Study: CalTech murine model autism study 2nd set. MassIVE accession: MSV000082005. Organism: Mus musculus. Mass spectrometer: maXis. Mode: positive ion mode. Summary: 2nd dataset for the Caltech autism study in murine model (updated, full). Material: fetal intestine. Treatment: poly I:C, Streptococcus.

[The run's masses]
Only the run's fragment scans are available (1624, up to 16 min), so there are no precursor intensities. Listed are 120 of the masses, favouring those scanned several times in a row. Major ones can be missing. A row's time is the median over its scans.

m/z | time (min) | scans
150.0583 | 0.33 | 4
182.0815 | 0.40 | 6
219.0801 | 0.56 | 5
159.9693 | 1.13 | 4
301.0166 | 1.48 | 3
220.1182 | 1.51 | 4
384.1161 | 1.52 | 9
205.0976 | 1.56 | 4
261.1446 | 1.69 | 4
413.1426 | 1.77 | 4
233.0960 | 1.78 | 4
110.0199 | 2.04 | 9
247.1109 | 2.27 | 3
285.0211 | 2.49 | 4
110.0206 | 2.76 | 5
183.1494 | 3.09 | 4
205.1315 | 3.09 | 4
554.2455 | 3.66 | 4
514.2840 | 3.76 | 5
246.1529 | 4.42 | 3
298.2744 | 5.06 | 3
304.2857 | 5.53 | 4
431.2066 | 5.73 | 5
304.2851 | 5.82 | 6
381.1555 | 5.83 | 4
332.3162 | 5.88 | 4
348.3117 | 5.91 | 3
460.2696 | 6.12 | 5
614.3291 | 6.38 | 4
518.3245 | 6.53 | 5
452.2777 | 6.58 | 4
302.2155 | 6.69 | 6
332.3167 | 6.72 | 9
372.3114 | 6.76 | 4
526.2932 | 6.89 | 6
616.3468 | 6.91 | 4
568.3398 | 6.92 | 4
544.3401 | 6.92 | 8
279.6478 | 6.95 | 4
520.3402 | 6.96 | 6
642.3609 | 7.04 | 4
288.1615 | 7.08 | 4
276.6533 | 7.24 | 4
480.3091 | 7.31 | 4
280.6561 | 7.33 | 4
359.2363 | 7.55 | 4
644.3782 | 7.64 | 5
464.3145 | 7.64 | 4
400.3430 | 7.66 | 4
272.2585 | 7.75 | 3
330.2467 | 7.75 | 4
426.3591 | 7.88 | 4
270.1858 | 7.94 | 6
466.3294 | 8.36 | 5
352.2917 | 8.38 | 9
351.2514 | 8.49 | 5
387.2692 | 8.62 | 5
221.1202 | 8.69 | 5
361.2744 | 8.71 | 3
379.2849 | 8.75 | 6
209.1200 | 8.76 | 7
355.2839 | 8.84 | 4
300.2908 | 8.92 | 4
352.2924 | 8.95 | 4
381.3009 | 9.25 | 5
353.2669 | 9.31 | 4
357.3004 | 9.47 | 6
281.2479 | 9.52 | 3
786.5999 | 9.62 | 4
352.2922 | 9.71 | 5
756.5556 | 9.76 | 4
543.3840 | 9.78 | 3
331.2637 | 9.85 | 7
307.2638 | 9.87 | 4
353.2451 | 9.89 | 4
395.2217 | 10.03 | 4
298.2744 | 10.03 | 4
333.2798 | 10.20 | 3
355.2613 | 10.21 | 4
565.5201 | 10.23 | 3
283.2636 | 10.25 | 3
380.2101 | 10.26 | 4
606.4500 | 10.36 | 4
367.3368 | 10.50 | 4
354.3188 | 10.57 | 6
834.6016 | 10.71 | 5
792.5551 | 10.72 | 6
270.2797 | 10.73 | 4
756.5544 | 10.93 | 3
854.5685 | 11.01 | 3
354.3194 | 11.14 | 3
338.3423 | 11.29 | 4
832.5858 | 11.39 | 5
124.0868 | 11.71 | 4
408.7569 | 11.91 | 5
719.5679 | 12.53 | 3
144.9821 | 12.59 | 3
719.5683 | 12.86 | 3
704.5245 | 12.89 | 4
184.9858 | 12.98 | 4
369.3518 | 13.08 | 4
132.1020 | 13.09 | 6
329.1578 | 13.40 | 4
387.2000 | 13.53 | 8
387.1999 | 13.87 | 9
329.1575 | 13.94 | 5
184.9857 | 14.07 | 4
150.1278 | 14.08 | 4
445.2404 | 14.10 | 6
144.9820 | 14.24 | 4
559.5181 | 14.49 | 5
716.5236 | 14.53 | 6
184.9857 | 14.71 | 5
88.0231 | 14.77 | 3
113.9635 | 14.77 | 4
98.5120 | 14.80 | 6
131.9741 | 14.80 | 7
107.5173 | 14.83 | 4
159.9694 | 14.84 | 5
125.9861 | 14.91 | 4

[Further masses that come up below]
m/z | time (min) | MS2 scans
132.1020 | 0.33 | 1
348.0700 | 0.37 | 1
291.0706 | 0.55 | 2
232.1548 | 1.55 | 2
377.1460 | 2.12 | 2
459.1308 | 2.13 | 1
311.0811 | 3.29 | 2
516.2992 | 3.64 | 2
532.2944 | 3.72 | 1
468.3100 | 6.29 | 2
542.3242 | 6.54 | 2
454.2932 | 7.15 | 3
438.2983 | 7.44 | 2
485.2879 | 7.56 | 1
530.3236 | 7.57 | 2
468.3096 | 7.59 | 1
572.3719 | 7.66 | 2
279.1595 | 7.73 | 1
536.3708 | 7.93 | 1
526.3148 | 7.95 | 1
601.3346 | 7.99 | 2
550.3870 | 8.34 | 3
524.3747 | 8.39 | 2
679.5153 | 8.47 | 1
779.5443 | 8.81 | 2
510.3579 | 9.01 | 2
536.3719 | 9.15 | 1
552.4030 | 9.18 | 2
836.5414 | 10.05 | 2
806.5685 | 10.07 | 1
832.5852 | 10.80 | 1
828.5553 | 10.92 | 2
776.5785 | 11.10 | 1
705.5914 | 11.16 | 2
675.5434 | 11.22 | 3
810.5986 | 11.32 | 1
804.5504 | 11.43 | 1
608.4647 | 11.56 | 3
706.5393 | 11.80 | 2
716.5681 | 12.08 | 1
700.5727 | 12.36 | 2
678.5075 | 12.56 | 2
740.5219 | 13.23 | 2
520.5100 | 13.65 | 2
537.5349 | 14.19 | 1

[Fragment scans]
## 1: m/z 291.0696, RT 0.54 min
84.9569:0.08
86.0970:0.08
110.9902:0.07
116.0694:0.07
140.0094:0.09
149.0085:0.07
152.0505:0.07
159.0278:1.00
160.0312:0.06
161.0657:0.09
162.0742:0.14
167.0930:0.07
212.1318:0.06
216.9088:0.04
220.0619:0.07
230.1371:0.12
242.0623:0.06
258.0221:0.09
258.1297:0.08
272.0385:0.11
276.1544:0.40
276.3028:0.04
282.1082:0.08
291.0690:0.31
[M+Na]+ of C10H12N4O5, probably Inosine, O=c1nc[nH]c2c1ncn2C1OC(CO)C(O)C1O. Class: Purine nucleosides. This ion alone may not settle the call.
Assigned peaks: 291.0690 = C10H12N4NaO5+ precursor | 167.0930 = C7H11N4O+ | 159.0278 = C5H4N4NaO+ | 140.0094 = C4H2N3O3+

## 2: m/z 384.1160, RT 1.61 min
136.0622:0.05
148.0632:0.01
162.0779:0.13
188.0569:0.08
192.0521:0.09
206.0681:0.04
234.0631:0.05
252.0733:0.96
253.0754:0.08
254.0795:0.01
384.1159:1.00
Putatively S-N6-succinyladenosine (C14H17N5O8, [M+H]+): n1cnc2c(ncn2C2OC(CO)C(O)C2O)c1NC(CC(=O)O)C(=O)O. Belongs to Nucleosides, nucleotides, and analogues > Purine nucleosides.
Assigned peaks: 384.1159 = C14H18N5O8+ precursor | 252.0733 = C9H10N5O4+ (piece *n1cnc2c(NC(CC(=O)O)C(=O)O)ncnc21) | 206.0681 = C8H8N5O2+ | 192.0521 = C7H6N5O2+ | 188.0569 = C8H6N5O+ | 162.0779 = C7H8N5+ | 136.0622 = C5H6N5+ protonated adenine

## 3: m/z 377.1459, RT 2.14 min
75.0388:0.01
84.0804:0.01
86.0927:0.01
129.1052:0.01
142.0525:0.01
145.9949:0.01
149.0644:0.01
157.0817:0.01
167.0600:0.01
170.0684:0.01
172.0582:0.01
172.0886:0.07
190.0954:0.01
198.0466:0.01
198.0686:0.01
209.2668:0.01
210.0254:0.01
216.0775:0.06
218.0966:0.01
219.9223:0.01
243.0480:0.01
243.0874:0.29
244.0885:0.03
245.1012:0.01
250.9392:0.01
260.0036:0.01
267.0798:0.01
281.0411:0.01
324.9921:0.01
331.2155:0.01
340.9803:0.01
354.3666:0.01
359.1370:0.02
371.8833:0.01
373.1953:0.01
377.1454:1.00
Riboflavin, Cc1cc2nc3c(=O)[nH]c(=O)nc-3n(CC(O)C(O)C(O)CO)c2cc1C or a close isomer (C17H20N4O6, [M+H]+). Class: Pteridines and derivatives.
Candidates for C17H20N4O6 [M+H]+, with the chance of each: Riboflavin, Cc1cc2nc3c(=O)[nH]c(=O)nc-3n(CC(O)C(O)C(O)CO)c2cc1C 45% | something else 55%
Assigned peaks: 377.1454 = C17H21N4O6+ precursor | 245.1012 = C11H17O6+ | 216.0775 = C11H10N3O2+ | 172.0886 = C12H12O+•

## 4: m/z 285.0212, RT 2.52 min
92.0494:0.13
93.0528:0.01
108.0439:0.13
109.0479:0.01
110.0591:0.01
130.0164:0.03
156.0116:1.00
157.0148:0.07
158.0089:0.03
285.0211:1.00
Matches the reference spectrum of Sulfachloropyridazine. Formula C10H9ClN4O2S, ion [M+H]+, structure Nc1ccc(S(=O)(=O)Nc2ccc(Cl)nn2)cc1. The isomer Sulfaclozine (Nc1ccc(S(=O)(=O)Nc2cncc(Cl)n2)cc1) fits about as well. Compound class: Benzenoids > Benzene and substituted derivatives.
Assigned peaks: 285.0211 = C10H10ClN4O2S+ precursor | 156.0116 = C6H6NO2S+ | 130.0164 = C4H5ClN3+ | 110.0591 = C6H8NO+ | 108.0439 = C6H6NO+ | 92.0494 = C6H6N+

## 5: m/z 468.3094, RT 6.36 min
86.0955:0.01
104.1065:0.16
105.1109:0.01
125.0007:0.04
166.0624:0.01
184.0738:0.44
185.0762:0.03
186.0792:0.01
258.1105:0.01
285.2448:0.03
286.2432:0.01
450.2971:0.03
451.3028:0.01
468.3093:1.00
lysophosphatidylcholine; LPC 14:0; C22H46NO7P; [M+H]+. Branching and the place of the chain on the backbone are not determined.
Assigned peaks: 468.3093 = C22H47NO7P+ precursor | 450.2971 = C22H45NO6P+ (H2O lost) | 184.0738 = C5H15NO4P+ | 125.0007 = C2H6O4P+ | 104.1065 = C5H14NO+

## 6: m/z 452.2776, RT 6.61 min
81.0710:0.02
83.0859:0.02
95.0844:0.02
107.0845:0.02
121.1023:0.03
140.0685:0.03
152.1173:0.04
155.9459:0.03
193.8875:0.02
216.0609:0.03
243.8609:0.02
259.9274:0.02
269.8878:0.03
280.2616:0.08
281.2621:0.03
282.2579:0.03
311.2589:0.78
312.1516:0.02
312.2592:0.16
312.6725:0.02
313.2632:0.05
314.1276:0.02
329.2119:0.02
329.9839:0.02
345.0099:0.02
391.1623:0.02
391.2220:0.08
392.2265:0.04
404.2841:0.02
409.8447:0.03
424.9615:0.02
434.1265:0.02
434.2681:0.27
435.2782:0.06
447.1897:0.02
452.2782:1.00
Fragments are those of a lysophosphatidylethanolamine. Mass fits LPE 16:1, C21H42NO7P, as [M+H]+.
Assigned peaks: 452.2782 = C21H43NO7P+ precursor | 434.2681 = C21H41NO6P+ (H2O lost) | 311.2589 = C19H35O3+

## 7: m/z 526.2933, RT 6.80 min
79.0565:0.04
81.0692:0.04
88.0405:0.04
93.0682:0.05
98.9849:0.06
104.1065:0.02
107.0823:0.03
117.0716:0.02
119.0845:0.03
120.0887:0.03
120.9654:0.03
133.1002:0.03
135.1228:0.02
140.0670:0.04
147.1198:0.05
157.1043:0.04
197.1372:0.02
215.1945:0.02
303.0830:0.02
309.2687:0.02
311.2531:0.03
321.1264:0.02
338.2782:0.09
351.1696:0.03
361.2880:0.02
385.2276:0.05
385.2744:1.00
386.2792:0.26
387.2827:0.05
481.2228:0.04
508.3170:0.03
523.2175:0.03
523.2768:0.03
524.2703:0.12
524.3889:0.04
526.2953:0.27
[M+H]+ of LPE 22:6, C27H44NO7P (rule-based lipid annotation).
Assigned peaks: 526.2953 = C27H45NO7P+ precursor | 385.2744 = C25H37O3+ | 98.9849 = H4O4P+

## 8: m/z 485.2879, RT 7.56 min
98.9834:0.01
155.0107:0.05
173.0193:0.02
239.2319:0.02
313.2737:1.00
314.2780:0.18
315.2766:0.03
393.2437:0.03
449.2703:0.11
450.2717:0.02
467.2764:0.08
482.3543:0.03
C22H45O9P, seen as [M+H]+: LPG 16:0. (lysophosphatidylglycerol).
Assigned peaks: 313.2737 = C19H37O3+ | 155.0107 = C3H8O5P+

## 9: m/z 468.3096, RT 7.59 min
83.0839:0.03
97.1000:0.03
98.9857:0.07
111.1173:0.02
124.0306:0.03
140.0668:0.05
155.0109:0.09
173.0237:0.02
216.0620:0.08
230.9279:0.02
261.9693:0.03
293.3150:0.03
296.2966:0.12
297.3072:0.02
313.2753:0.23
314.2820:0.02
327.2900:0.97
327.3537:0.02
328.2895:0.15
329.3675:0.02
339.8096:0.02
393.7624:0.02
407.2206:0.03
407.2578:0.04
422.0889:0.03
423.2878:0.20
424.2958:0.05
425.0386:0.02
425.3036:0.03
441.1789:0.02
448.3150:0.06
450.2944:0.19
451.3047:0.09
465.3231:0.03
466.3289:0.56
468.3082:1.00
[M+H]+ of LPE 17:0, C22H46NO7P (rule-based lipid annotation).
Assigned peaks: 468.3082 = C22H47NO7P+ precursor | 423.2878 = C21H44O6P+ (CH3NO lost) | 327.2900 = C20H39O3+ | 216.0620 = C5H15NO6P+ | 155.0109 = C3H8O5P+

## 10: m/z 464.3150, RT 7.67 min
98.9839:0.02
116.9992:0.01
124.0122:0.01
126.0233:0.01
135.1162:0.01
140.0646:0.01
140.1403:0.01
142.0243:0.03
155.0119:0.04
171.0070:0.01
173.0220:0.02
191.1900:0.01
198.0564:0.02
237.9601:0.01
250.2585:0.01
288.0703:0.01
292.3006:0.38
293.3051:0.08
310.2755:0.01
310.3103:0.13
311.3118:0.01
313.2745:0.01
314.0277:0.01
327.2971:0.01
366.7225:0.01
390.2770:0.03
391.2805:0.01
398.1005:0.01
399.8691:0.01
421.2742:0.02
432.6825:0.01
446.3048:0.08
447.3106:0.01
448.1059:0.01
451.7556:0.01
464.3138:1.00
C23H46NO6P, [M+H]+: LPE O-18:2 or an isomer (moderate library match). (ether lysophosphatidylethanolamine).
Assigned peaks: 464.3138 = C23H47NO6P+ precursor | 446.3048 = C23H45NO5P+ (H2O lost) | 390.2770 = C20H41NO4P+ (C3H6O2 lost) | 310.3103 = C20H40NO+ | 292.3006 = C20H38N+

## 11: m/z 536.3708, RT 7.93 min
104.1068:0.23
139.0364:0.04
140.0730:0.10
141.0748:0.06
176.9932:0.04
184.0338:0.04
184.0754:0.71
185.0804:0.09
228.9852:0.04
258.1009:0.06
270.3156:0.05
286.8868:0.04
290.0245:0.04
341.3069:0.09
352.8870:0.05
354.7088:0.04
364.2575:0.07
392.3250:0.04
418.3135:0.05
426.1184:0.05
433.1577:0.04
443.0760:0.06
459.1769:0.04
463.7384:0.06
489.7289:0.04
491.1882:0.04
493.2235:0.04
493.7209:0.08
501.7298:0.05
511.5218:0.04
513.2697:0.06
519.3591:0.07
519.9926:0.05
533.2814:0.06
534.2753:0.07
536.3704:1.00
Likely the lipid LPC 19:1 (C27H54NO7P, [M+H]+).
Assigned peaks: 536.3704 = C27H55NO7P+ precursor | 341.3069 = C24H39N+• | 270.3156 = C18H40N+ | 184.0754 = C12H10NO+ | 104.1068 = C5H14NO+

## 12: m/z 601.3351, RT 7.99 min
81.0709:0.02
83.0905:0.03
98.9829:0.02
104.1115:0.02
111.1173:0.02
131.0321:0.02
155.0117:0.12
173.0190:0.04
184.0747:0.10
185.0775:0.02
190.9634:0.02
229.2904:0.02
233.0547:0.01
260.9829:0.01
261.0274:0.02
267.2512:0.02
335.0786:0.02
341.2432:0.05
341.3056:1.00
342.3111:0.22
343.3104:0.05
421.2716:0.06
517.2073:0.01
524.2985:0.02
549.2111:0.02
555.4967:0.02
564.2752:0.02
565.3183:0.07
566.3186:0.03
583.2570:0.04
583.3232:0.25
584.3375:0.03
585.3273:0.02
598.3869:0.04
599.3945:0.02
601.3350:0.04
Likely the lipid LPI 18:0 (C27H53O12P, [M+H]+). A better scan would help confirm this.
Assigned peaks: 601.3350 = C27H54O12P+ precursor | 583.3232 = C27H52O11P+ (H2O lost) | 421.2716 = C21H42O6P+ | 341.3056 = C21H41O3+

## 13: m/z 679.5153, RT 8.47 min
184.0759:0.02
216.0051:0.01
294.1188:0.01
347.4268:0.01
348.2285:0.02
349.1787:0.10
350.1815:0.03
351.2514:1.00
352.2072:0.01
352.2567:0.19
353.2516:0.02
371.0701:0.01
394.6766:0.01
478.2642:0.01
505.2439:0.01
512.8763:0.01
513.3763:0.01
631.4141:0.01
A weak lead: MG 16:1, C19H36O4, [2M+Na]+. This ion alone may not settle the call.

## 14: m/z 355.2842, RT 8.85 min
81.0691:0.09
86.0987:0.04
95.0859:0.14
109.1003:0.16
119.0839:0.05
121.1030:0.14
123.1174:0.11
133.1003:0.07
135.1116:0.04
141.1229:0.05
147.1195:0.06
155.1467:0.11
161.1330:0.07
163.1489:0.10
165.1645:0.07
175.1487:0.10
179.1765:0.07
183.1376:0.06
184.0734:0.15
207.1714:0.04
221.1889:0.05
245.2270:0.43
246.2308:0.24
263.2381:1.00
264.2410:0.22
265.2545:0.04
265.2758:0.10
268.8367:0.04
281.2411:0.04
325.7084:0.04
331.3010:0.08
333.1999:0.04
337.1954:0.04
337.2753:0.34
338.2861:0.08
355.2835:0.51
Likely the lipid MG 18:2 (C21H38O4, [M+H]+).
Assigned peaks: 355.2835 = C21H39O4+ precursor | 263.2381 = C18H31O+ (C3H8O3 lost) | 245.2270 = C18H29+ | 221.1889 = C15H25O+ | 183.1376 = C11H19O2+ | 175.1487 = C13H19+ | 165.1645 = C12H21+ | 163.1489 = C12H19+ | 161.1330 = C12H17+ | 133.1003 = C10H13+ | 123.1174 = C9H15+ | 109.1003 = C8H13+ | 95.0859 = C7H11+ | 81.0691 = C6H9+

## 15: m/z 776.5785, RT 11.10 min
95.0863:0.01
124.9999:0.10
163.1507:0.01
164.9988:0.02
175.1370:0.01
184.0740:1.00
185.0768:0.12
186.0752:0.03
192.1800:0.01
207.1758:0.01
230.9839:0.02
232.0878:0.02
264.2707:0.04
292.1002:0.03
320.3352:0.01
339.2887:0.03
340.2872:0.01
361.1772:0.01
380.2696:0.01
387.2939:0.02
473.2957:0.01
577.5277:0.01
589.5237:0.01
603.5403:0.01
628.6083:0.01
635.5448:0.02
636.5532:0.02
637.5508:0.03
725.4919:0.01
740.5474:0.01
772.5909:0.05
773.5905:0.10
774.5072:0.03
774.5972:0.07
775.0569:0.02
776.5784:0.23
Likely the lipid PC 34:1;O (C42H82NO9P, [M+H]+).
Assigned peaks: 776.5784 = C42H83NO9P+ precursor | 184.0740 = C5H15NO4P+ | 124.9999 = C2H6O4P+

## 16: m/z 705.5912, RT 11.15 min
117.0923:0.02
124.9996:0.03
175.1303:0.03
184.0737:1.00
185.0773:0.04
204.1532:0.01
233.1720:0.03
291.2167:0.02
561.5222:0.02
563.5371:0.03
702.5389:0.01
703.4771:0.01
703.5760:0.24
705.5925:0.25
sphingomyelin; SM 34:0;O2; C39H81N2O6P; [M+H]+.
Assigned peaks: 705.5925 = C39H82N2O6P+ precursor | 184.0737 = C5H15NO4P+

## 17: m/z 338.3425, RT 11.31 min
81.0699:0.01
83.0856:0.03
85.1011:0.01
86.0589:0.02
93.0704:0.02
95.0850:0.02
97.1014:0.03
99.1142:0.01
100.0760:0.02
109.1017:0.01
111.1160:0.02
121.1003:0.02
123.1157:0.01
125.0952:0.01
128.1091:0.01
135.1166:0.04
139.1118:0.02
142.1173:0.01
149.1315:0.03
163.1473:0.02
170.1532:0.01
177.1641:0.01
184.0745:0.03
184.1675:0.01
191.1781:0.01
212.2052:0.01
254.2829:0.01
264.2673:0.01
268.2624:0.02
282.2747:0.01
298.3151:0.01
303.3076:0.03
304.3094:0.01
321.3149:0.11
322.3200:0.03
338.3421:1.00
A weak lead: FA 22:1 amide, C22H43NO, [M+H]+.
Assigned peaks: 338.3421 = C22H44NO+ precursor | 321.3149 = C22H41O+ (NH3 lost) | 268.2624 = C17H34NO+ (C5H10 lost) | 264.2673 = C18H34N+ (C4H10O lost) | 254.2829 = C17H36N+ (C5H8O lost) | 177.1641 = C13H21+ | 170.1532 = C10H20NO+ | 163.1473 = C12H19+ | 149.1315 = C11H17+ | 139.1118 = C9H15O+ | 135.1166 = C10H15+ | 125.0952 = C8H13O+ | 121.1003 = C9H13+ | 111.1160 = C8H15+ | 109.1017 = C8H13+ | 100.0760 = C5H10NO+ | 97.1014 = C7H13+ | 95.0850 = C7H11+ | 93.0704 = C7H9+ | 85.1011 = C6H13+ | 83.0856 = C6H11+ | 81.0699 = C6H9+

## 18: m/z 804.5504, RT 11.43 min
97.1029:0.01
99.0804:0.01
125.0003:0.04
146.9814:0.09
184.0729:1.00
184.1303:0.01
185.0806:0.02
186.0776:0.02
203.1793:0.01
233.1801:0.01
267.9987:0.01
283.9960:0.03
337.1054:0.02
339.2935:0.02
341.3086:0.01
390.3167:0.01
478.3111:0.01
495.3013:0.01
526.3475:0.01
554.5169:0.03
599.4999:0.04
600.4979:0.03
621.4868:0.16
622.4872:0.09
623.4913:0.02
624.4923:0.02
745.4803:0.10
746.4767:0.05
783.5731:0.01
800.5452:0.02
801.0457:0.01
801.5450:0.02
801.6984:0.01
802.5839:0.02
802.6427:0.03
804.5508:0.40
Lipid PC 38:7 (C46H78NO8P, [M+H]+); chains and positions are not fixed.
Assigned peaks: 804.5508 = C46H79NO8P+ precursor | 746.4767 = C42H69NO8P+ (C4H10 lost) | 745.4803 = C43H70O8P+ (C3H9N lost) | 184.0729 = C5H15NO4P+

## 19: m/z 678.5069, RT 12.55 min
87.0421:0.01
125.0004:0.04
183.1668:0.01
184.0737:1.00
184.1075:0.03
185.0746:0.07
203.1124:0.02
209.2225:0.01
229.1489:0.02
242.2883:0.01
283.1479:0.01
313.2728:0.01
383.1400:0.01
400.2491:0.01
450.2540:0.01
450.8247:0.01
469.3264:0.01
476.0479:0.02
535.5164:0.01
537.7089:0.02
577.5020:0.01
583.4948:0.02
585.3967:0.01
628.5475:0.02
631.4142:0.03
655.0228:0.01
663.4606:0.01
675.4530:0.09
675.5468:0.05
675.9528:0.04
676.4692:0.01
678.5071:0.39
phosphatidylcholine; PC 28:0; C36H72NO8P; [M+H]+.
Assigned peaks: 678.5071 = C36H73NO8P+ precursor | 184.0737 = C5H15NO4P+

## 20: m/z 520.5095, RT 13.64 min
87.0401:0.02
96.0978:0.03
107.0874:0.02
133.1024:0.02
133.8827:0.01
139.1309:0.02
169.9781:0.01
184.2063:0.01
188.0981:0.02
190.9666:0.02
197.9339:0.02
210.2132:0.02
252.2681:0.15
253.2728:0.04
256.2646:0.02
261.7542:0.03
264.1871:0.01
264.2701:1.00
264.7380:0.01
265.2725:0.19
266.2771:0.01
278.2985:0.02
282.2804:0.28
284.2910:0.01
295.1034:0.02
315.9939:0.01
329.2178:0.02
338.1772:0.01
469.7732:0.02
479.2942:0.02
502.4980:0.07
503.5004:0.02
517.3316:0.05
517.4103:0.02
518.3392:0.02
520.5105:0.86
Fragments are those of a ceramide. Mass fits Cer 18:1;O2/16:0, C34H67NO3, as [M+H-H2O]+.
Assigned peaks: 520.5105 = C34H66NO2+ precursor | 502.4980 = C34H64NO+ (H2O lost) | 282.2804 = C18H36NO+ | 252.2681 = C17H34N+

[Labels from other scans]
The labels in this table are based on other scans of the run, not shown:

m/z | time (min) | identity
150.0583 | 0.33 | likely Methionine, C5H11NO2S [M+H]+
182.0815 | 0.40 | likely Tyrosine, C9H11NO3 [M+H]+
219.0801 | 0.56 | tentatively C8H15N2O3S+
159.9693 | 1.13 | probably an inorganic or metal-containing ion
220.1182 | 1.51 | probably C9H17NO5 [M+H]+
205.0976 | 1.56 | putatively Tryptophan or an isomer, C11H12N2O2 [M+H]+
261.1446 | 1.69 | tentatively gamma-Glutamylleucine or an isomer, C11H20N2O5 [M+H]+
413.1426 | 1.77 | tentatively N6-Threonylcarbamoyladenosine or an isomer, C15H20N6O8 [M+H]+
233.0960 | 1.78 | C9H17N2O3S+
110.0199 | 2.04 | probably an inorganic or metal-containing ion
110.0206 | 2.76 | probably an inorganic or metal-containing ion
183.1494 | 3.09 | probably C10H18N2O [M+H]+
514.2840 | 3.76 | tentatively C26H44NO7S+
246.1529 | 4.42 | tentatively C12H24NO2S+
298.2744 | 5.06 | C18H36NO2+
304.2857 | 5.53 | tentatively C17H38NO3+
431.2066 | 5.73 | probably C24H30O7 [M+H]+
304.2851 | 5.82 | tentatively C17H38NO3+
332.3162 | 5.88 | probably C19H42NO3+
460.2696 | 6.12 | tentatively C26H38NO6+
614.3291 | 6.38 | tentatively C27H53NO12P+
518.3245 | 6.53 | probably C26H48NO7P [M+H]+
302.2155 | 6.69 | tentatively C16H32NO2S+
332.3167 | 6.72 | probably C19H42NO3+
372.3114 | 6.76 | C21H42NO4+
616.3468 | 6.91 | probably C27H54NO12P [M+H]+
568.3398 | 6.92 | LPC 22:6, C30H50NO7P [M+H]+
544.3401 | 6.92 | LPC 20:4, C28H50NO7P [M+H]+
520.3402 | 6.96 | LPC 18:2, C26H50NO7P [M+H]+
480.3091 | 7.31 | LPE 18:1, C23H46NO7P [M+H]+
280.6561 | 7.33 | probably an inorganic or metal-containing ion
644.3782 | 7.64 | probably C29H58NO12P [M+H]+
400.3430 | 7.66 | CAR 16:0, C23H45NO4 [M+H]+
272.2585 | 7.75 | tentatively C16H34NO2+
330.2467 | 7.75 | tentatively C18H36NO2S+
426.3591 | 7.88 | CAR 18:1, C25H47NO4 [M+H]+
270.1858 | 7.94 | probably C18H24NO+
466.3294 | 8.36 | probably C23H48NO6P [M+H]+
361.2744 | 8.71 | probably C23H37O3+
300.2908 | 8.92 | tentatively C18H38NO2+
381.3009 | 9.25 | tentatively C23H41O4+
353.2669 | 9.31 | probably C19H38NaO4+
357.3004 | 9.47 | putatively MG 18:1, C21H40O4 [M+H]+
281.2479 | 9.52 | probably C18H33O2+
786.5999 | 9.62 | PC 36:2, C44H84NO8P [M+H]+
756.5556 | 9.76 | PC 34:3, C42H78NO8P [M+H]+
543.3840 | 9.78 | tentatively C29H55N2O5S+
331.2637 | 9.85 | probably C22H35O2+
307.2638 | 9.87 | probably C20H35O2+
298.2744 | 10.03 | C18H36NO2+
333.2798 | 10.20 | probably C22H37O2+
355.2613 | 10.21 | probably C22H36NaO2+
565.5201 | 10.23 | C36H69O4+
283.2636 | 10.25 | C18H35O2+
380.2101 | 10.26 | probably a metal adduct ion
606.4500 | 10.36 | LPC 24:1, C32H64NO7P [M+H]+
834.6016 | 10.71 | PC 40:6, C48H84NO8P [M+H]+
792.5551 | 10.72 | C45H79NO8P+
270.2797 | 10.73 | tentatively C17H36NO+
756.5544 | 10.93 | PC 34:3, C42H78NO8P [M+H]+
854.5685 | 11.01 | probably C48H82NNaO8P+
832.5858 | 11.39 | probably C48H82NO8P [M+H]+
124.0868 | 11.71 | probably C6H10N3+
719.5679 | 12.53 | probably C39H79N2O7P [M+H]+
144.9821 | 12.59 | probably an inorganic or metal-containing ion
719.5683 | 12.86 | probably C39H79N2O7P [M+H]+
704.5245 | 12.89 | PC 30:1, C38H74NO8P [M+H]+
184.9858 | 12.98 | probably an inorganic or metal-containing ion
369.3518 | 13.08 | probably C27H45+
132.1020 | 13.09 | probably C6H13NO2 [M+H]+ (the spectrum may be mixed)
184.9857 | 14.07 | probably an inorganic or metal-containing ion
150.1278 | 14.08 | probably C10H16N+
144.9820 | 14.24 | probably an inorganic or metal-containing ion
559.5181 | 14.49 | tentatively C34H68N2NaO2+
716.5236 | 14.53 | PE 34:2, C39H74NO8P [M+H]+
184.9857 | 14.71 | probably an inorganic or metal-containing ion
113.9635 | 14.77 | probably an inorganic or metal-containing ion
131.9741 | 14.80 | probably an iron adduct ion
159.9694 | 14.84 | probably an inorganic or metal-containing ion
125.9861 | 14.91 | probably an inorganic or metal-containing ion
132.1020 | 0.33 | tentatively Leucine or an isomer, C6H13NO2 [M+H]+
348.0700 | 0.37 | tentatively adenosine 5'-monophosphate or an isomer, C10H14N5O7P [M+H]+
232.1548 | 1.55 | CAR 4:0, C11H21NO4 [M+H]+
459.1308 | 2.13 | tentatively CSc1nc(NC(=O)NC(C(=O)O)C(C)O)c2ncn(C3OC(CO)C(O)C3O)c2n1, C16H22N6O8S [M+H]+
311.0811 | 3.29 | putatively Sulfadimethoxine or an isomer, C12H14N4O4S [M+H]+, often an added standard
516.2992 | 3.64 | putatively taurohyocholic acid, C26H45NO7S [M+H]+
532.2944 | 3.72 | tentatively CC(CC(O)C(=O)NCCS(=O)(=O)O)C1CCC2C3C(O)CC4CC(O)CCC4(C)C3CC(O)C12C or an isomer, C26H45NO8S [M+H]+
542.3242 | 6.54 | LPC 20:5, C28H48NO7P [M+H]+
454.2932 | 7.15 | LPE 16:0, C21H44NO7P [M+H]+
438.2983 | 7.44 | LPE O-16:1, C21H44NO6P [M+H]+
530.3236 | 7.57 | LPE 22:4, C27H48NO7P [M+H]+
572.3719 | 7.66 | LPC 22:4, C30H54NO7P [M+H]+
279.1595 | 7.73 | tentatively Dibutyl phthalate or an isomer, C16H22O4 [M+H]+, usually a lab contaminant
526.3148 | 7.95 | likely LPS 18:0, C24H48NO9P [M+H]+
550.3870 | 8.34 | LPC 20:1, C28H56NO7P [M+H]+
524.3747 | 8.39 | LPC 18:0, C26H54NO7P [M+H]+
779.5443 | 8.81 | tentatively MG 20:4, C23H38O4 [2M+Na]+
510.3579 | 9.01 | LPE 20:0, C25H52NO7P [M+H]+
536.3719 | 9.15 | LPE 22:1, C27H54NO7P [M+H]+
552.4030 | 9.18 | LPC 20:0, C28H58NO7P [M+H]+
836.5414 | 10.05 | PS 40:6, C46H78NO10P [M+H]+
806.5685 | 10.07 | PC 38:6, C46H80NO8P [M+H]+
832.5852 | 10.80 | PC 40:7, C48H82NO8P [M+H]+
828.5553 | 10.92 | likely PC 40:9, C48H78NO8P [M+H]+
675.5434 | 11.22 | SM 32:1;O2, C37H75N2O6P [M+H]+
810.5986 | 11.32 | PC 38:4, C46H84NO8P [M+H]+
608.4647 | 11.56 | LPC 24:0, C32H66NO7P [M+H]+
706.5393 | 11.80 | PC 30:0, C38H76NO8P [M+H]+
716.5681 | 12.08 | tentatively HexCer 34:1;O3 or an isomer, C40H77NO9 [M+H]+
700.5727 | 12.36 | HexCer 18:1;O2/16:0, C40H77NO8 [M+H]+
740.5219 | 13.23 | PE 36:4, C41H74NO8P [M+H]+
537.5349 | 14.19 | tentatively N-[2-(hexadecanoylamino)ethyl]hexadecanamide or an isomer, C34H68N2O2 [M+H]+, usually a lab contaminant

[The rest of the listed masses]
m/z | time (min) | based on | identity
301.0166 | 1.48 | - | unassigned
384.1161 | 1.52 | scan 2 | putatively S-N6-succinyladenosine, C14H17N5O8 [M+H]+
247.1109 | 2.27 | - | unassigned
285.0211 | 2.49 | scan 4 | putatively Sulfachloropyridazine or an isomer, C10H9ClN4O2S [M+H]+, often an added standard
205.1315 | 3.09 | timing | probably [M+Na]+ of the molecule that gives 183.1494 (C10H18N2O)
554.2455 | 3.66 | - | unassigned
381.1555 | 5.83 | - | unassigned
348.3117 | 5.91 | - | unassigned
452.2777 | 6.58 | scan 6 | LPE 16:1, C21H42NO7P [M+H]+
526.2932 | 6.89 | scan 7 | LPE 22:6, C27H44NO7P [M+H]+
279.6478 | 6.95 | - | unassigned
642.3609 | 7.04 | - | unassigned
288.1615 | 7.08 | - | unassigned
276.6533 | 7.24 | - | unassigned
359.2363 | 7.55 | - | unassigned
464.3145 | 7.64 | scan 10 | tentatively LPE O-18:2 or an isomer, C23H46NO6P [M+H]+
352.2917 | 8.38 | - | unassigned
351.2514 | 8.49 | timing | probably [M+Na]+ of the molecule that gives 679.5153 (tentatively MG 16:1)
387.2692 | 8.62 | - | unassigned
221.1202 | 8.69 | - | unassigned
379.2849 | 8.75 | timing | probably [M+H]+ of the molecule that gives 779.5443 (tentatively MG 20:4)
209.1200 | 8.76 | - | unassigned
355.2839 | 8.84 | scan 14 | likely MG 18:2, C21H38O4 [M+H]+
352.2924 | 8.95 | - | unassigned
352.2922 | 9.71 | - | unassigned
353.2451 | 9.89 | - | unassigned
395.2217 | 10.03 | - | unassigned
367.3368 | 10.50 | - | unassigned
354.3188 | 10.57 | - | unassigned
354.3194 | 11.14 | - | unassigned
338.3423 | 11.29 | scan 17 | tentatively FA 22:1 amide, C22H43NO [M+H]+, usually a lab contaminant
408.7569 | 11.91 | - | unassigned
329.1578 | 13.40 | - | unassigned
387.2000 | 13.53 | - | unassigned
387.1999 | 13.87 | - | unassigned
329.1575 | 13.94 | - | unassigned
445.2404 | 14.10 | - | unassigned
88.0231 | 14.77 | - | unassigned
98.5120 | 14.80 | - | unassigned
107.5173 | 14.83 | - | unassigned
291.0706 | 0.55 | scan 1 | likely Inosine, C10H12N4O5 [M+Na]+
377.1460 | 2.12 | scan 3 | Riboflavin or an isomer, C17H20N4O6 [M+H]+
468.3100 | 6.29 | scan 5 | LPC 14:0, C22H46NO7P [M+H]+
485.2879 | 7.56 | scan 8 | putatively LPG 16:0, C22H45O9P [M+H]+
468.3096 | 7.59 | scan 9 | LPE 17:0, C22H46NO7P [M+H]+
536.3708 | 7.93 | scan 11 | likely LPC 19:1, C27H54NO7P [M+H]+
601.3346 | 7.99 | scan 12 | likely LPI 18:0, C27H53O12P [M+H]+
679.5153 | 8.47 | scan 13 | tentatively MG 16:1, C19H36O4 [2M+Na]+
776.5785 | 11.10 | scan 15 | likely PC 34:1;O, C42H82NO9P [M+H]+
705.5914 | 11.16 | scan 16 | SM 34:0;O2, C39H81N2O6P [M+H]+
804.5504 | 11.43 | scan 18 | PC 38:7, C46H78NO8P [M+H]+
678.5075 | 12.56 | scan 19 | PC 28:0, C36H72NO8P [M+H]+
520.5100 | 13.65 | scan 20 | Cer 18:1;O2/16:0, C34H67NO3 [M+H-H2O]+

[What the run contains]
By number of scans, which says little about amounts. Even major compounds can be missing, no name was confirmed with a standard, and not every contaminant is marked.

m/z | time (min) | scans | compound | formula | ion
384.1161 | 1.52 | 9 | putatively S-N6-succinyladenosine | C14H17N5O8 | [M+H]+
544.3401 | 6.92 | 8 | LPC 20:4 | C28H50NO7P | [M+H]+
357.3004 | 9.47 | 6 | putatively MG 18:1 | C21H40O4 | [M+H]+
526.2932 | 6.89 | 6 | LPE 22:6 | C27H44NO7P | [M+H]+
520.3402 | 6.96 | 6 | LPC 18:2 | C26H50NO7P | [M+H]+
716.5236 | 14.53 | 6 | PE 34:2 | C39H74NO8P | [M+H]+
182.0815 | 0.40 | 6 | likely Tyrosine | C9H11NO3 | [M+H]+
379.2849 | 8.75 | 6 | tentatively MG 20:4 | C23H38O4 | probably [M+H]+
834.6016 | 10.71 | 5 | PC 40:6 | C48H84NO8P | [M+H]+
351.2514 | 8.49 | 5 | tentatively MG 16:1 | C19H36O4 | probably [M+Na]+
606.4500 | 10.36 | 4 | LPC 24:1 | C32H64NO7P | [M+H]+
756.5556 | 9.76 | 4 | PC 34:3 | C42H78NO8P | [M+H]+
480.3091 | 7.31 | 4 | LPE 18:1 | C23H46NO7P | [M+H]+
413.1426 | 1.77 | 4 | tentatively N6-Threonylcarbamoyladenosine or an isomer | C15H20N6O8 | [M+H]+
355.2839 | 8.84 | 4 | likely MG 18:2 | C21H38O4 | [M+H]+
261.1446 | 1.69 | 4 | tentatively gamma-Glutamylleucine or an isomer | C11H20N2O5 | [M+H]+
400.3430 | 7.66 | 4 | CAR 16:0 | C23H45NO4 | [M+H]+
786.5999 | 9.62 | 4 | PC 36:2 | C44H84NO8P | [M+H]+
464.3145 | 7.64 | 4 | tentatively LPE O-18:2 or an isomer | C23H46NO6P | [M+H]+
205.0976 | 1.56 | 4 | putatively Tryptophan or an isomer | C11H12N2O2 | [M+H]+
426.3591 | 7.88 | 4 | CAR 18:1 | C25H47NO4 | [M+H]+
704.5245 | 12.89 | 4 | PC 30:1 | C38H74NO8P | [M+H]+
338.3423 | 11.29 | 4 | tentatively FA 22:1 amide, usually a lab contaminant | C22H43NO | [M+H]+
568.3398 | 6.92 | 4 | LPC 22:6 | C30H50NO7P | [M+H]+
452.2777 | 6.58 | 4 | LPE 16:1 | C21H42NO7P | [M+H]+
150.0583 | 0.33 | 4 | likely Methionine | C5H11NO2S | [M+H]+
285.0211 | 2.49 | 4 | putatively Sulfachloropyridazine or an isomer, often an added standard | C10H9ClN4O2S | [M+H]+
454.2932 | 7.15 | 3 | LPE 16:0 | C21H44NO7P | [M+H]+
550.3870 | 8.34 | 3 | LPC 20:1 | C28H56NO7P | [M+H]+
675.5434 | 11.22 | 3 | SM 32:1;O2 | C37H75N2O6P | [M+H]+
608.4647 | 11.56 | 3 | LPC 24:0 | C32H66NO7P | [M+H]+
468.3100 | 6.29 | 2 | LPC 14:0 | C22H46NO7P | [M+H]+
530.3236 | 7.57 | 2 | LPE 22:4 | C27H48NO7P | [M+H]+
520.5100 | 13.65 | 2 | Cer 18:1;O2/16:0 | C34H67NO3 | [M+H-H2O]+
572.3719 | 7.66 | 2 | LPC 22:4 | C30H54NO7P | [M+H]+
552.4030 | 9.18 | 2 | LPC 20:0 | C28H58NO7P | [M+H]+
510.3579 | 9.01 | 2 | LPE 20:0 | C25H52NO7P | [M+H]+
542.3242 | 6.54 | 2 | LPC 20:5 | C28H48NO7P | [M+H]+
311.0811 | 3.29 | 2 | putatively Sulfadimethoxine or an isomer, often an added standard | C12H14N4O4S | [M+H]+
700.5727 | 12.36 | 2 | HexCer 18:1;O2/16:0 | C40H77NO8 | [M+H]+
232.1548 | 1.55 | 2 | CAR 4:0 | C11H21NO4 | [M+H]+
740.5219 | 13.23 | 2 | PE 36:4 | C41H74NO8P | [M+H]+
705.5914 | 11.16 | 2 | SM 34:0;O2 | C39H81N2O6P | [M+H]+
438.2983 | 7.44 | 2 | LPE O-16:1 | C21H44NO6P | [M+H]+
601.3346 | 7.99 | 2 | likely LPI 18:0 | C27H53O12P | [M+H]+
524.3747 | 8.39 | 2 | LPC 18:0 | C26H54NO7P | [M+H]+
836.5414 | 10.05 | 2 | PS 40:6 | C46H78NO10P | [M+H]+
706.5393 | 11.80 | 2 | PC 30:0 | C38H76NO8P | [M+H]+
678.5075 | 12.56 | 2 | PC 28:0 | C36H72NO8P | [M+H]+
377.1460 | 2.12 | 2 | Riboflavin or an isomer | C17H20N4O6 | [M+H]+
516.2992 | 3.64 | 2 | putatively taurohyocholic acid | C26H45NO7S | [M+H]+
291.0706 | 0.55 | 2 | likely Inosine | C10H12N4O5 | [M+Na]+
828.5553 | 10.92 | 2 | likely PC 40:9 | C48H78NO8P | [M+H]+
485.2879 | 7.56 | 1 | putatively LPG 16:0 | C22H45O9P | [M+H]+
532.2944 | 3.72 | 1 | tentatively CC(CC(O)C(=O)NCCS(=O)(=O)O)C1CCC2C3C(O)CC4CC(O)CCC4(C)C3CC(O)C12C or an isomer | C26H45NO8S | [M+H]+
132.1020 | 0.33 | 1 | tentatively Leucine or an isomer | C6H13NO2 | [M+H]+
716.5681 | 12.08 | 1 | tentatively HexCer 34:1;O3 or an isomer | C40H77NO9 | [M+H]+
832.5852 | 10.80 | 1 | PC 40:7 | C48H82NO8P | [M+H]+
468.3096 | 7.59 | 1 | LPE 17:0 | C22H46NO7P | [M+H]+
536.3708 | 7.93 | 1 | likely LPC 19:1 | C27H54NO7P | [M+H]+
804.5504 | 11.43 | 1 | PC 38:7 | C46H78NO8P | [M+H]+
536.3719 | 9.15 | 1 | LPE 22:1 | C27H54NO7P | [M+H]+
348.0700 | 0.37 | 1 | tentatively adenosine 5'-monophosphate or an isomer | C10H14N5O7P | [M+H]+
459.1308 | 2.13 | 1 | tentatively CSc1nc(NC(=O)NC(C(=O)O)C(C)O)c2ncn(C3OC(CO)C(O)C3O)c2n1 | C16H22N6O8S | [M+H]+
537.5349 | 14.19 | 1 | tentatively N-[2-(hexadecanoylamino)ethyl]hexadecanamide or an isomer, usually a lab contaminant | C34H68N2O2 | [M+H]+
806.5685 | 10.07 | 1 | PC 38:6 | C46H80NO8P | [M+H]+
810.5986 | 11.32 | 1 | PC 38:4 | C46H84NO8P | [M+H]+
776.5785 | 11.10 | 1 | likely PC 34:1;O | C42H82NO9P | [M+H]+
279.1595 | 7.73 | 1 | tentatively Dibutyl phthalate or an isomer, usually a lab contaminant | C16H22O4 | [M+H]+
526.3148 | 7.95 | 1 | likely LPS 18:0 | C24H48NO9P | [M+H]+